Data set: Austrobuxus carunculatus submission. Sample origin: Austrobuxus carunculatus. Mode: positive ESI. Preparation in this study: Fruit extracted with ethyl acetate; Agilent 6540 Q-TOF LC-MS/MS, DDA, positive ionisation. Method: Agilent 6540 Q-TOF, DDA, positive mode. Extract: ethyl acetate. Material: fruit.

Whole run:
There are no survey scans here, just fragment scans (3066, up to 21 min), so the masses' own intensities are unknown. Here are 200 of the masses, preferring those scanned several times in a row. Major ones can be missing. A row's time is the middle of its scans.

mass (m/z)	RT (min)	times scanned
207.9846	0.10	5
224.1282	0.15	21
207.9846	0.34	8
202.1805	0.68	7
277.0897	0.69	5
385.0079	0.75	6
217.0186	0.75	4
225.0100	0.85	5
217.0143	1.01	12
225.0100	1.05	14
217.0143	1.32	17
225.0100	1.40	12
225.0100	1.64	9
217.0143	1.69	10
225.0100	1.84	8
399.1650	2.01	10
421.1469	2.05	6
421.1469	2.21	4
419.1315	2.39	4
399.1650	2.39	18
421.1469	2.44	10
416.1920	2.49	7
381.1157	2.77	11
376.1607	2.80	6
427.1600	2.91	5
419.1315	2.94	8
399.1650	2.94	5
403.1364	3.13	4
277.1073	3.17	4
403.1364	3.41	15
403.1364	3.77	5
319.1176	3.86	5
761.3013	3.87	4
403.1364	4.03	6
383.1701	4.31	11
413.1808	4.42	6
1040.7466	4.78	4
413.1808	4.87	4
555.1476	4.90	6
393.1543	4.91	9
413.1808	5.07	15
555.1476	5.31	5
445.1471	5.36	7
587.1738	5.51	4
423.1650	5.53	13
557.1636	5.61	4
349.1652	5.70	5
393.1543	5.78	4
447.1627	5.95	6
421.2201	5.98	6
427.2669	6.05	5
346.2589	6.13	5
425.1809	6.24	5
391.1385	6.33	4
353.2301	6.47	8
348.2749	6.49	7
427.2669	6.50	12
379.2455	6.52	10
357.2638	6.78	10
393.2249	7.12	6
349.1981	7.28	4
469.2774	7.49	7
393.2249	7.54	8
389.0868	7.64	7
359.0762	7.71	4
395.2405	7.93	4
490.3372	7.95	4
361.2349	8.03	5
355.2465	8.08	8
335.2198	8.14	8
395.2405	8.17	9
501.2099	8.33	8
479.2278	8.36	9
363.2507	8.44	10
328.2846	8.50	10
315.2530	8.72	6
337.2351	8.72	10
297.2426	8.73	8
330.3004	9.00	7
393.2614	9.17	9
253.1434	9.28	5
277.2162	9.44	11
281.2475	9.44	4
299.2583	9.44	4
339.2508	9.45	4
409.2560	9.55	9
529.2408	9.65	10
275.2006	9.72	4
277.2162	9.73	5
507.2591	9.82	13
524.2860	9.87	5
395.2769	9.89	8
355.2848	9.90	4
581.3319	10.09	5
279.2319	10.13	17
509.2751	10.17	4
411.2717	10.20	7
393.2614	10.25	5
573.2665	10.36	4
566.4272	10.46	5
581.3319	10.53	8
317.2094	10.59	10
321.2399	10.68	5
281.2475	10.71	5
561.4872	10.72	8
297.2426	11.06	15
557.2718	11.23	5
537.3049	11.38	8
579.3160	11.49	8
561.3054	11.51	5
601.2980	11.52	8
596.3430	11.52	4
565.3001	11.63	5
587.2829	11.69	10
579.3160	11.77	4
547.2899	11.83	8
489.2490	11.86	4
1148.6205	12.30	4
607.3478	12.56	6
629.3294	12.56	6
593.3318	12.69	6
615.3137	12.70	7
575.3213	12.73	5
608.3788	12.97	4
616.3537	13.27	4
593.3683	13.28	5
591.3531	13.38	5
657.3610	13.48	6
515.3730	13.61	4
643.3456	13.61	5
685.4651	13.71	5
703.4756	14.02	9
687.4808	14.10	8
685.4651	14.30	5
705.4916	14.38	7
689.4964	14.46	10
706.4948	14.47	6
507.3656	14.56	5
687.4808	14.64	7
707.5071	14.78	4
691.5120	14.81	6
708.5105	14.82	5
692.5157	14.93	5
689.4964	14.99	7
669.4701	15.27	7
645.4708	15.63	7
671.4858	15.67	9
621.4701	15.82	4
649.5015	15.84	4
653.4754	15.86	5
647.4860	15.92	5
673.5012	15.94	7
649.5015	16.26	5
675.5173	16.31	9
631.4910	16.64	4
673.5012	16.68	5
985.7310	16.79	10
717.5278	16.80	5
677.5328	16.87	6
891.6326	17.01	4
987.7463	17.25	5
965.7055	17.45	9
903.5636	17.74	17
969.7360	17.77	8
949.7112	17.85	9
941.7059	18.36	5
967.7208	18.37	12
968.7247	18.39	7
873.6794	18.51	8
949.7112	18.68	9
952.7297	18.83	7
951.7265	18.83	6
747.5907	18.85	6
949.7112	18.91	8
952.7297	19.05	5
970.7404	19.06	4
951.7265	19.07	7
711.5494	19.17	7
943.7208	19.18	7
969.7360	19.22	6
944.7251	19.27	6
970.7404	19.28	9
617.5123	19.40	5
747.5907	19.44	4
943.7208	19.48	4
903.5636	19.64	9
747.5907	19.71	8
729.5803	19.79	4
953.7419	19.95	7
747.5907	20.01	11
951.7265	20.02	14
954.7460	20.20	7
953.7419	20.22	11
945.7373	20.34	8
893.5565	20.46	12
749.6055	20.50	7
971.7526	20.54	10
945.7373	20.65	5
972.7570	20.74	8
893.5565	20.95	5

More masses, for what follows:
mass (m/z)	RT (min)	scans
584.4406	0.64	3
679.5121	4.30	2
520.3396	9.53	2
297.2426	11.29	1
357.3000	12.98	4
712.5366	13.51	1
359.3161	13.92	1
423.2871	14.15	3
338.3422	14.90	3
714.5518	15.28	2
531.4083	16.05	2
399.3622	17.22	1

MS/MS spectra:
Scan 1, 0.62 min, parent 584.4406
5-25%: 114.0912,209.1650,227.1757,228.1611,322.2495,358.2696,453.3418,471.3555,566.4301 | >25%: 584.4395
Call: [M+H]+ of C30H57N5O6, probably NCCCCCC(=O)NCCCCCC(=O)NCCCCCC(=O)NCCCCCC(=O)NCCCCCC(=O)O.
Fragment ions: m/z 114.0912 C6H12NO+ | m/z 209.1650 C12H21N2O+ | m/z 227.1757 C12H23N2O2+ | m/z 228.1611 C15H20N2+• | m/z 322.2495 C18H32N3O2+ | m/z 358.2696 C18H36N3O4+ | m/z 453.3418 C24H45N4O4+ | m/z 584.4395 C30H58N5O6+ precursor
Ranked candidates for C30H57N5O6 [M+H]+: NCCCCCC(=O)NCCCCCC(=O)NCCCCCC(=O)NCCCCCC(=O)NCCCCCC(=O)O 78% | something else 22%

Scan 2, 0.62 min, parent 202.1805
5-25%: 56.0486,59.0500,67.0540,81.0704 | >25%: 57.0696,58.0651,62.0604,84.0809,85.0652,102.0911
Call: [M+H]+ of 4-Hydroxy-1-(2-hydroxyethyl)-2,2,6,6-tetramethylpiperidine (C11H23NO2); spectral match. CC1(C)CC(O)CC(C)(C)N1CCO.
Fragment ions: m/z 57.0696 C4H9+ | m/z 58.0651 C3H8N+ | m/z 59.0500 C3H7O+ | m/z 62.0604 C2H8NO+ | m/z 67.0540 C5H7+ | m/z 81.0704 C6H9+ | m/z 84.0809 C5H10N+ tetrahydropyridinium (piperidine type) | m/z 85.0652 C5H9O+ | m/z 102.0911 C5H12NO+

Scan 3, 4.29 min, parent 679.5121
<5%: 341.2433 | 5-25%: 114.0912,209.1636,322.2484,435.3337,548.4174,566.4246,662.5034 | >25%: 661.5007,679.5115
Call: [M+H]+ of C36H66N6O6; best candidate, uncertain: O=C1CCCCCNC(=O)CCCCCNC(=O)CCCCCNC(=O)CCCCCNC(=O)CCCCCNC(=O)CCCCCN1. Likely class: Lactams.
Fragment ions: m/z 114.0912 C6H12NO+ | m/z 322.2484 C18H32N3O2+ | m/z 548.4174 C30H54N5O4+ | m/z 661.5007 C36H65N6O5+ (H2O lost) | m/z 679.5115 C36H67N6O6+ precursor
Ranked candidates for C36H66N6O6 [M+H]+: O=C1CCCCCNC(=O)CCCCCNC(=O)CCCCCNC(=O)CCCCCNC(=O)CCCCCNC(=O)CCCCCN1 60% | something else 40%

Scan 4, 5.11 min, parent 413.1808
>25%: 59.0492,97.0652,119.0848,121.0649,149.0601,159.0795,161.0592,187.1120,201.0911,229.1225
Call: Likely formula C20H28O9 ([M+H]+, ion C20H29O9+).
Fragment ions: m/z 59.0492 C3H7O+ | m/z 97.0652 C6H9O+ | m/z 119.0848 C9H11+ | m/z 121.0649 C8H9O+ | m/z 149.0601 C9H9O2+ | m/z 159.0795 C11H11O+ | m/z 161.0592 C10H9O2+ | m/z 187.1120 C13H15O+ | m/z 201.0911 C13H13O2+ | m/z 229.1225 C15H17O2+
Ranked candidates for C20H28O9 [M+H]+: Austrobuxusin K, COC(C)C1(O)CC2(OC1=O)C1OC1C1(O)C3C(=O)OC(C3C(C)C)C(O)C21C 20% | CC1COC2CC34C5OC(=O)C3(OC3OC(O)C(O)C34C(C(C)(C)C)C5O)C12O 6% | COC1C2OC(=O)C(C3C4OC4C4(CC(O)(C(C)O)C(=O)O4)C13C)C2(O)C(C)C 6% | COC1C(O)C2C(=C3C(O)C(O)C4(CC(C(C)O)C(=O)O4)C31C)C(=O)OC2(C)C 6% | COC1C2OC(=O)C(C2(O)C(C)C)C2(O)C3OC3C3(CC(C(C)O)C(=O)O3)C12C (in silico) 3% | something else 59%

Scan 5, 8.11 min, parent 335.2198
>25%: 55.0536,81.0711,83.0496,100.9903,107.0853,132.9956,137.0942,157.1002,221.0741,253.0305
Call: Likely the lipid FA 18:2;O2 (C18H32O4, [M+Na]+). Another ion of the same compound would help confirm this.
Fragment ions: m/z 55.0536 C4H7+ | m/z 83.0496 C5H7O+ | m/z 107.0853 C8H11+ | m/z 137.0942 C7H14NaO+ | m/z 157.1002 C12H13+

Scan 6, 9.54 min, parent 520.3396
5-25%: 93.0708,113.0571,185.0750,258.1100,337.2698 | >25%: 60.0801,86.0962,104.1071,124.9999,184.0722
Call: Level 3: LPC 18:2 | C26H50NO7P | [M+H]+.
Fragment ions: m/z 60.0801 C3H10N+ | m/z 86.0962 C5H12N+ | m/z 104.1071 C5H14NO+ | m/z 124.9999 C2H6O4P+ | m/z 184.0722 C5H15NO4P+ | m/z 258.1100 C8H21NO6P+

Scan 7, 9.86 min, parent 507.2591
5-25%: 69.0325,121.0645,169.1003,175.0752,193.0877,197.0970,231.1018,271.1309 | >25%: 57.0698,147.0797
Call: Likely formula C27H38O9 ([M+H]+, ion C27H39O9+).
Fragment ions: m/z 57.0698 C4H9+ | m/z 69.0325 C4H5O+ | m/z 121.0645 C8H9O+ | m/z 147.0797 C10H11O+ | m/z 169.1003 C13H13+ | m/z 175.0752 C11H11O2+ | m/z 231.1018 C14H15O3+

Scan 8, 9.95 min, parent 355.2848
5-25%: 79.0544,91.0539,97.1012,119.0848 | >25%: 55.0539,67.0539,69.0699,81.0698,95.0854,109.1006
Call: [M+H]+ of C21H38O4. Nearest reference: MG 18:2; the fit is partial.
Fragment ions: m/z 55.0539 C4H7+ | m/z 67.0539 C5H7+ | m/z 69.0699 C5H9+ | m/z 79.0544 C6H7+ | m/z 81.0698 C6H9+ | m/z 91.0539 C7H7+ | m/z 95.0854 C7H11+ | m/z 97.1012 C7H13+ | m/z 109.1006 C8H13+ | m/z 119.0848 C9H11+

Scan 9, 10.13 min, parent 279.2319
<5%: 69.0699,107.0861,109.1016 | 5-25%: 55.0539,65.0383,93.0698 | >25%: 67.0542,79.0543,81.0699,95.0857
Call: C18H30O2, seen as [M+H]+: FA 18:3. (fatty acid).
Fragment ions: m/z 55.0539 C4H7+ | m/z 65.0383 C5H5+ | m/z 67.0542 C5H7+ | m/z 69.0699 C5H9+ | m/z 79.0543 C6H7+ | m/z 81.0699 C6H9+ | m/z 93.0698 C7H9+ | m/z 95.0857 C7H11+ | m/z 109.1016 C8H13+

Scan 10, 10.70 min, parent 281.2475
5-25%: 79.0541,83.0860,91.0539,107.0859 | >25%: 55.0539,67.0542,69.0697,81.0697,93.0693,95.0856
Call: Level 3: C18H32O2 | [M+H]+ | FA 18:2 or isomer. Class: fatty acid.
Fragment ions: m/z 55.0539 C4H7+ | m/z 67.0542 C5H7+ | m/z 69.0697 C5H9+ | m/z 79.0541 C6H7+ | m/z 81.0697 C6H9+ | m/z 83.0860 C6H11+ | m/z 91.0539 C7H7+ | m/z 93.0693 C7H9+ | m/z 95.0856 C7H11+ | m/z 107.0859 C8H11+

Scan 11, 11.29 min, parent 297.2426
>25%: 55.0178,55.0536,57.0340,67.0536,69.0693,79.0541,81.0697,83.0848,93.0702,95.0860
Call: A weak lead: FA 18:2;O, C18H32O3, [M+H]+.
Fragment ions: m/z 55.0178 C3H3O+ | m/z 55.0536 C4H7+ | m/z 57.0340 C3H5O+ | m/z 67.0536 C5H7+ | m/z 69.0693 C5H9+ | m/z 79.0541 C6H7+ | m/z 81.0697 C6H9+ | m/z 83.0848 C6H11+ | m/z 93.0702 C7H9+ | m/z 95.0860 C7H11+

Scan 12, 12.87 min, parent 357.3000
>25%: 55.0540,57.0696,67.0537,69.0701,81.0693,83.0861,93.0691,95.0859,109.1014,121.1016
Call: [M+H]+ of MG 18:1, C21H40O4.
Fragment ions: m/z 55.0540 C4H7+ | m/z 57.0696 C4H9+ | m/z 67.0537 C5H7+ | m/z 69.0701 C5H9+ | m/z 81.0693 C6H9+ | m/z 83.0861 C6H11+ | m/z 93.0691 C7H9+ | m/z 95.0859 C7H11+ | m/z 109.1014 C8H13+ | m/z 121.1016 C9H13+

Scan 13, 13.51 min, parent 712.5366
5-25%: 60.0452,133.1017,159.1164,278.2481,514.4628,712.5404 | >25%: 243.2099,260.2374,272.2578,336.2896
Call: A weak lead: HexCer 34:3;O3, C40H73NO9, [M+H]+.
Fragment ions: m/z 60.0452 C2H6NO+ | m/z 133.1017 C10H13+ | m/z 159.1164 C12H15+ | m/z 243.2099 C18H27+ | m/z 260.2374 C18H30N+ | m/z 272.2578 C16H34NO2+ | m/z 278.2481 C18H32NO+ | m/z 336.2896 C21H38NO2+ | m/z 514.4628 C34H60NO2+ | m/z 712.5404 C40H74NO9+ precursor

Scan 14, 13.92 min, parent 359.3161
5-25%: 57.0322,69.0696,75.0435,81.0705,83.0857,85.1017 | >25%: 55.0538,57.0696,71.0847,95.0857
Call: [M+H]+ of MG 18:0, C21H42O4; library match, given at the level the spectrum supports. Compound class: monoacylglycerol.
Fragment ions: m/z 55.0538 C4H7+ | m/z 57.0696 C4H9+ | m/z 69.0696 C5H9+ | m/z 71.0847 C5H11+ | m/z 75.0435 C3H7O2+ | m/z 81.0705 C6H9+ | m/z 83.0857 C6H11+ | m/z 85.1017 C6H13+ | m/z 95.0857 C7H11+

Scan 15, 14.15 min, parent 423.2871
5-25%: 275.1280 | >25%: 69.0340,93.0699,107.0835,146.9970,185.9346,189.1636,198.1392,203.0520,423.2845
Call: [M+Na]+ of C26H40O3; best candidate, uncertain: testosterone enanthate, CCCCCCC(=O)OC1CCC2C3CCC4=CC(=O)CCC4(C)C3CCC12C.
Fragment ions: m/z 69.0340 C4H5O+ | m/z 93.0699 C7H9+ | m/z 189.1636 C14H21+ | m/z 198.1392 C15H18+• | m/z 423.2845 C26H40NaO3+ precursor
Ranked candidates for C26H40O3 [M+Na]+: testosterone enanthate, CCCCCCC(=O)OC1CCC2C3CCC4=CC(=O)CCC4(C)C3CCC12C 61% | something else 39%

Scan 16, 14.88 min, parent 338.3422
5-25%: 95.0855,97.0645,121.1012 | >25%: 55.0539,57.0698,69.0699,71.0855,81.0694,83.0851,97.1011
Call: Tentative: FA 22:1 amide (C22H43NO, [M+H]+).
Fragment ions: m/z 55.0539 C4H7+ | m/z 57.0698 C4H9+ | m/z 69.0699 C5H9+ | m/z 71.0855 C5H11+ | m/z 81.0694 C6H9+ | m/z 83.0851 C6H11+ | m/z 95.0855 C7H11+ | m/z 97.0645 C6H9O+ | m/z 97.1011 C7H13+ | m/z 121.1012 C9H13+

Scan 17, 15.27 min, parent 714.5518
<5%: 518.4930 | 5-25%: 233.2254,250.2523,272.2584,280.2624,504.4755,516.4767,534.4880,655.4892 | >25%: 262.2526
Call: A weak lead: HexCer 34:2;O3, C40H75NO9, [M+H]+.
Fragment ions: m/z 233.2254 C17H29+ | m/z 250.2523 C17H32N+ | m/z 262.2526 C18H32N+ | m/z 272.2584 C16H34NO2+ | m/z 280.2624 C18H34NO+ | m/z 504.4755 C33H62NO2+ | m/z 516.4767 C34H62NO2+ | m/z 518.4930 C34H64NO2+ | m/z 534.4880 C34H64NO3+

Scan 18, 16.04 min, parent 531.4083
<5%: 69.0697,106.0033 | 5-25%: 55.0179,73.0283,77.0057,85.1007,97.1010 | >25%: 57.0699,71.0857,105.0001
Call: Likely CCCCCCCCCCCCOC(=O)CCSCCC(=O)OCCCCCCC(O)CCCCC or a close isomer (C30H58O5S, [M+H]+).
Fragment ions: m/z 55.0179 C3H3O+ | m/z 57.0699 C4H9+ | m/z 69.0697 C5H9+ | m/z 71.0857 C5H11+ | m/z 73.0283 C3H5O2+ | m/z 77.0057 C2H5OS+ | m/z 85.1007 C6H13+ | m/z 97.1010 C7H13+ | m/z 105.0001 C3H5O2S+

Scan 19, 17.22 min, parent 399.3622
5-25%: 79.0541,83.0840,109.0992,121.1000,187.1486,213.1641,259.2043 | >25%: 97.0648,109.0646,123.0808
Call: [M+H]+ of C28H46O; best candidate, uncertain: campest-4-en-3-one, CC(C)C(C)CCC(C)C1CCC2C3CCC4=CC(=O)CCC4(C)C3CCC12C. Likely class: Steroids and steroid derivatives.
Fragment ions: m/z 79.0541 C6H7+ | m/z 97.0648 C6H9O+ | m/z 109.0646 C7H9O+ | m/z 121.1000 C9H13+ | m/z 123.0808 C8H11O+ | m/z 187.1486 C14H19+ | m/z 213.1641 C16H21+
Ranked candidates for C28H46O [M+H]+: campest-4-en-3-one, CC(C)C(C)CCC(C)C1CCC2C3CCC4=CC(=O)CCC4(C)C3CCC12C 66% | CCC(C)CCCC(C)C1CCC2C3CCC4=CC(=O)CCC4(C)C3CCC12C 3% | something else 31%

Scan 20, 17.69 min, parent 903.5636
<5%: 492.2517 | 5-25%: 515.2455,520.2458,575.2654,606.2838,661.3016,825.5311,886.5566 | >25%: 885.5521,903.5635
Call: Likely formula C55H74N4O7 ([M+H]+, ion C55H75N4O7+). Likely class: Tetrapyrroles and derivatives.
Fragment ions: m/z 492.2517 C33H34NO3+ | m/z 575.2654 C35H35N4O4+ | m/z 606.2838 C38H40NO6+ | m/z 661.3016 C39H41N4O6+ | m/z 825.5311 C53H69N4O4+ (C2H6O3 lost) | m/z 885.5521 C55H73N4O6+ (H2O lost) | m/z 903.5635 C55H75N4O7+ precursor

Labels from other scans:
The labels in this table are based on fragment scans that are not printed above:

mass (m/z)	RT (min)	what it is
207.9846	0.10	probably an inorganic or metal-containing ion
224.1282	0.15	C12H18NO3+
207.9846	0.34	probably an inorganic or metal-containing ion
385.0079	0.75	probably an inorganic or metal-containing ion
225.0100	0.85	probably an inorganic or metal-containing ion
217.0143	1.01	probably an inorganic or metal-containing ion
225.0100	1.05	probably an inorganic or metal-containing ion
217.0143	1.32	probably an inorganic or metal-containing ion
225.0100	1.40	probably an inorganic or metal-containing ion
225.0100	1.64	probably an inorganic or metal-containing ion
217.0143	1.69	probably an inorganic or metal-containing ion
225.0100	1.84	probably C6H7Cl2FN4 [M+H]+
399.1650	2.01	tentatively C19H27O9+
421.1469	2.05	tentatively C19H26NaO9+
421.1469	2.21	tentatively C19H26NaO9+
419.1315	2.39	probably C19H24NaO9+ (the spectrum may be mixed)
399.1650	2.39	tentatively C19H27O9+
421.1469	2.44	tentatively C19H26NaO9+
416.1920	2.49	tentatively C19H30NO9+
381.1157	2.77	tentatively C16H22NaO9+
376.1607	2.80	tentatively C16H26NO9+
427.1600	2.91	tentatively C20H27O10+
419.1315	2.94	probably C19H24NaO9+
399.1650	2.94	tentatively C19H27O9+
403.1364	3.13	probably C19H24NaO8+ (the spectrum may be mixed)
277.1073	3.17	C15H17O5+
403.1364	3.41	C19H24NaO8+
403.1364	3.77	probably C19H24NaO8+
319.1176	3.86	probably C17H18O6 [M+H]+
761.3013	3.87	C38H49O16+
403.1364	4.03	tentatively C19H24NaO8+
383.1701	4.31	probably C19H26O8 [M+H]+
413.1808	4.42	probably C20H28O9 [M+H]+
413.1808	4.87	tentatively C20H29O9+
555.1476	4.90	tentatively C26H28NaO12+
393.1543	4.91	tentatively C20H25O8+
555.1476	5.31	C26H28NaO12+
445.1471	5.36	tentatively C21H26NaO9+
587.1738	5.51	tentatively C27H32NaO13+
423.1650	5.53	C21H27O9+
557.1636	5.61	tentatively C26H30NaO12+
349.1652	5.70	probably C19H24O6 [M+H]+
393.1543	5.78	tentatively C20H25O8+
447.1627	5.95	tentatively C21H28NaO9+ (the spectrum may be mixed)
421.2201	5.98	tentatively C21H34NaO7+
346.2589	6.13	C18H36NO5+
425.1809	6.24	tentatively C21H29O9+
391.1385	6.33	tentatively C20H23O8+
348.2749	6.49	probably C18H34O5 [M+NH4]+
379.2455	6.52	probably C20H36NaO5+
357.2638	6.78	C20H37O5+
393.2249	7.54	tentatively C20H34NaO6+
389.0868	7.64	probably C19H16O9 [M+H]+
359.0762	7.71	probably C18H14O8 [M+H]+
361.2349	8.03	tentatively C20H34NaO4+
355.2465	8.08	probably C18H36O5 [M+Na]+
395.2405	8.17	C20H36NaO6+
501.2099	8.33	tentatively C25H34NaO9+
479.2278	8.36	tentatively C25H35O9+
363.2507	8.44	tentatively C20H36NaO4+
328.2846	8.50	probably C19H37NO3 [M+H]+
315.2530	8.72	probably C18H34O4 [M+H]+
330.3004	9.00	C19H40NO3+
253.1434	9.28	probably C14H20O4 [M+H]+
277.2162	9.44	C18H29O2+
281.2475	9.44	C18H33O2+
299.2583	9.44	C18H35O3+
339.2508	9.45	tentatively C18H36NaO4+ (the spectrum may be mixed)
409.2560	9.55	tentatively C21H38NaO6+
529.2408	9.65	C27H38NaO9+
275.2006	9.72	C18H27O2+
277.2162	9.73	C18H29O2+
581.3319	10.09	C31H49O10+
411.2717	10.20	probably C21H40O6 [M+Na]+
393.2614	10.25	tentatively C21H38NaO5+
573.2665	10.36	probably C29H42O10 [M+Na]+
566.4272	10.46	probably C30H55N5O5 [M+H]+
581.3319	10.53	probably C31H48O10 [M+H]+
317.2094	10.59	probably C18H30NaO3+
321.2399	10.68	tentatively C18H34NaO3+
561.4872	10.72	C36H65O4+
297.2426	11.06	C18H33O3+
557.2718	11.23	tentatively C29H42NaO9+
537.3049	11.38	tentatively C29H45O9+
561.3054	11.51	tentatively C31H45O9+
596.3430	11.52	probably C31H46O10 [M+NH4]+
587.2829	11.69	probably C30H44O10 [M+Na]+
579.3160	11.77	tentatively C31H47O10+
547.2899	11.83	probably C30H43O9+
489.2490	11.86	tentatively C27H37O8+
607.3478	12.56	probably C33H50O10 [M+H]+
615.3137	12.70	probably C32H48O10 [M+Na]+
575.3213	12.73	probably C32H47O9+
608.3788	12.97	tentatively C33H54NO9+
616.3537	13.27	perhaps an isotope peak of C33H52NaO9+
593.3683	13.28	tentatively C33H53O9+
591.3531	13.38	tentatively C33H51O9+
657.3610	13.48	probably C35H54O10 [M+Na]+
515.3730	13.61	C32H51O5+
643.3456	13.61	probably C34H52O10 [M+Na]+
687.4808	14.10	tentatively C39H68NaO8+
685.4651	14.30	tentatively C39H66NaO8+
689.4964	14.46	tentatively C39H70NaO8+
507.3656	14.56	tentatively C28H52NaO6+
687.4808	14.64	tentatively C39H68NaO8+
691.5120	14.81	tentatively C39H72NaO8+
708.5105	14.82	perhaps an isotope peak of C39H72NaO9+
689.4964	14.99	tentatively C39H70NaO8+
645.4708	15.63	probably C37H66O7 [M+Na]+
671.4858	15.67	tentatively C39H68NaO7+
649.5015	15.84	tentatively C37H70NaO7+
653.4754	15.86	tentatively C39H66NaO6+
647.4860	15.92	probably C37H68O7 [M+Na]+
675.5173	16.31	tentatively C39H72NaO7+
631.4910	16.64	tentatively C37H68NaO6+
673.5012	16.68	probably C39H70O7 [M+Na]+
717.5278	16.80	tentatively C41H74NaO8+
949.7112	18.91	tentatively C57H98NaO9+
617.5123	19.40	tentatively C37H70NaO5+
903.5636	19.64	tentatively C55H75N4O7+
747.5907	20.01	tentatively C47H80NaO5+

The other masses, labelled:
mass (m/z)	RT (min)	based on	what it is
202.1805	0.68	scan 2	putatively 4-Hydroxy-1-(2-hydroxyethyl)-2,2,6,6-tetramethylpiperidine, C11H23NO2 [M+H]+, usually a lab contaminant
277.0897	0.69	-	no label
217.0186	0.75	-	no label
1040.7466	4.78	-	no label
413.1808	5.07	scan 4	probably C20H28O9 [M+H]+
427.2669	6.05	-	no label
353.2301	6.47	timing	probably [M+Na]+ of the molecule that gives 348.2749 (C18H34O5)
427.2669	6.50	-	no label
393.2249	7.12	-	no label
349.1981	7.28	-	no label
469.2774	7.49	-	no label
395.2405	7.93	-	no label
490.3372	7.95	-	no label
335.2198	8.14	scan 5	likely FA 18:2;O2, C18H32O4 [M+Na]+
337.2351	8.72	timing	probably [M+Na]+ of the molecule that gives 315.2530 (C18H34O4)
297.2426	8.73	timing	probably [M+H-H2O]+ of the molecule that gives 315.2530 (C18H34O4)
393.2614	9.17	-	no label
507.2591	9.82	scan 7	probably C27H38O9 [M+H]+
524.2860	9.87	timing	probably [M+NH4]+ of the molecule that gives 507.2591 (C27H38O9)
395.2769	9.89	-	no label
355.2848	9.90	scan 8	tentatively MG 18:2 or an isomer, C21H38O4 [M+H]+
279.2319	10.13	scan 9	putatively FA 18:3, C18H30O2 [M+H]+
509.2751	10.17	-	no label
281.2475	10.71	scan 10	tentatively FA 18:2 or an isomer, C18H32O2 [M+H]+
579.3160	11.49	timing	probably [M+H]+ of the molecule that gives 596.3430 (C31H46O10)
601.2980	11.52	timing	probably [M+Na]+ of the molecule that gives 596.3430 (C31H46O10)
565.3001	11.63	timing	probably [M+H]+ of the molecule that gives 587.2829 (C30H44O10)
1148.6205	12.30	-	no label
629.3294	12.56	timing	probably [M+Na]+ of the molecule that gives 607.3478 (C33H50O10)
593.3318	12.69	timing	probably [M+H]+ of the molecule that gives 615.3137 (C32H48O10)
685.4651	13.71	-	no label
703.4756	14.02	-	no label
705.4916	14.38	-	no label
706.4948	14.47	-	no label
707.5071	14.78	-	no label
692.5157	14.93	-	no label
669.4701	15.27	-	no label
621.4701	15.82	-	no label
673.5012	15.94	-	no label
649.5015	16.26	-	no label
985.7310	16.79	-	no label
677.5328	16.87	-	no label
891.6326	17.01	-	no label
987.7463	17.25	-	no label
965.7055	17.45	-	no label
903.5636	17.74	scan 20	probably C55H74N4O7 [M+H]+
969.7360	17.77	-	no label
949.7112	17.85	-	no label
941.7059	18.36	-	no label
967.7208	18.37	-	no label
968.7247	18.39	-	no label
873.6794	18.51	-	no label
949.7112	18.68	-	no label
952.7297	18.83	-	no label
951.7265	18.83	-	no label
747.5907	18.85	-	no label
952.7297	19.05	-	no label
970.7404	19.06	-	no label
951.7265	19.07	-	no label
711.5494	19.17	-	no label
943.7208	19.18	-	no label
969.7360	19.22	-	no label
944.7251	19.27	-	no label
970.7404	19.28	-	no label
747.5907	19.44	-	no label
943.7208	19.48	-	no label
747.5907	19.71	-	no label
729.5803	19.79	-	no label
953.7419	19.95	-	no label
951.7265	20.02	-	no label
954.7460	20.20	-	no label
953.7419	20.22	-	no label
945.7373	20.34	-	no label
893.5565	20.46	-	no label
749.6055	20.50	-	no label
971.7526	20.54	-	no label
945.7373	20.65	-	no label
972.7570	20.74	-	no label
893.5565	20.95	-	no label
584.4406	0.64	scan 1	likely NCCCCCC(=O)NCCCCCC(=O)NCCCCCC(=O)NCCCCCC(=O)NCCCCCC(=O)O, C30H57N5O6 [M+H]+, usually a lab contaminant
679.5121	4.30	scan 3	tentatively O=C1CCCCCNC(=O)CCCCCNC(=O)CCCCCNC(=O)CCCCCNC(=O)CCCCCNC(=O)CCCCCN1, C36H66N6O6 [M+H]+, usually a lab contaminant
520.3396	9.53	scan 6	LPC 18:2, C26H50NO7P [M+H]+
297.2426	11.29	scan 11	tentatively FA 18:2;O, C18H32O3 [M+H]+
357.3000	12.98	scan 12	MG 18:1, C21H40O4 [M+H]+
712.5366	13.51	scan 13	tentatively HexCer 34:3;O3, C40H73NO9 [M+H]+
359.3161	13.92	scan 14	putatively MG 18:0, C21H42O4 [M+H]+
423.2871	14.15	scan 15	tentatively testosterone enanthate, C26H40O3 [M+Na]+
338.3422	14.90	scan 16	tentatively FA 22:1 amide or an isomer, C22H43NO [M+H]+, usually a lab contaminant
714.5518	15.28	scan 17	tentatively HexCer 34:2;O3, C40H75NO9 [M+H]+
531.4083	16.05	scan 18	likely CCCCCCCCCCCCOC(=O)CCSCCC(=O)OCCCCCCC(O)CCCCC or an isomer, C30H58O5S [M+H]+, usually a lab contaminant
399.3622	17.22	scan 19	tentatively campest-4-en-3-one, C28H46O [M+H]+

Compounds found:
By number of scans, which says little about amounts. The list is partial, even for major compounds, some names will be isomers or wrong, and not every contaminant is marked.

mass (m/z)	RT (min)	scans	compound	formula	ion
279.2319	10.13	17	putatively FA 18:3	C18H30O2	[M+H]+
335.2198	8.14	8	likely FA 18:2;O2	C18H32O4	[M+Na]+
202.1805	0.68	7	putatively 4-Hydroxy-1-(2-hydroxyethyl)-2,2,6,6-tetramethylpiperidine, usually a lab contaminant	C11H23NO2	[M+H]+
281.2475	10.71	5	tentatively FA 18:2 or an isomer	C18H32O2	[M+H]+
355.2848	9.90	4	tentatively MG 18:2 or an isomer	C21H38O4	[M+H]+
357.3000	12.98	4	MG 18:1	C21H40O4	[M+H]+
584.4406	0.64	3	likely NCCCCCC(=O)NCCCCCC(=O)NCCCCCC(=O)NCCCCCC(=O)NCCCCCC(=O)O, usually a lab contaminant	C30H57N5O6	[M+H]+
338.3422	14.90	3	tentatively FA 22:1 amide or an isomer, usually a lab contaminant	C22H43NO	[M+H]+
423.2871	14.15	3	tentatively testosterone enanthate	C26H40O3	[M+Na]+
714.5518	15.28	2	tentatively HexCer 34:2;O3	C40H75NO9	[M+H]+
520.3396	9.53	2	LPC 18:2	C26H50NO7P	[M+H]+
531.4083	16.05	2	likely CCCCCCCCCCCCOC(=O)CCSCCC(=O)OCCCCCCC(O)CCCCC or an isomer, usually a lab contaminant	C30H58O5S	[M+H]+
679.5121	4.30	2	tentatively O=C1CCCCCNC(=O)CCCCCNC(=O)CCCCCNC(=O)CCCCCNC(=O)CCCCCNC(=O)CCCCCN1, usually a lab contaminant	C36H66N6O6	[M+H]+
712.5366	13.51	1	tentatively HexCer 34:3;O3	C40H73NO9	[M+H]+
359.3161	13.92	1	putatively MG 18:0	C21H42O4	[M+H]+
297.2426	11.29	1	tentatively FA 18:2;O	C18H32O3	[M+H]+
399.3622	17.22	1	tentatively campest-4-en-3-one	C28H46O	[M+H]+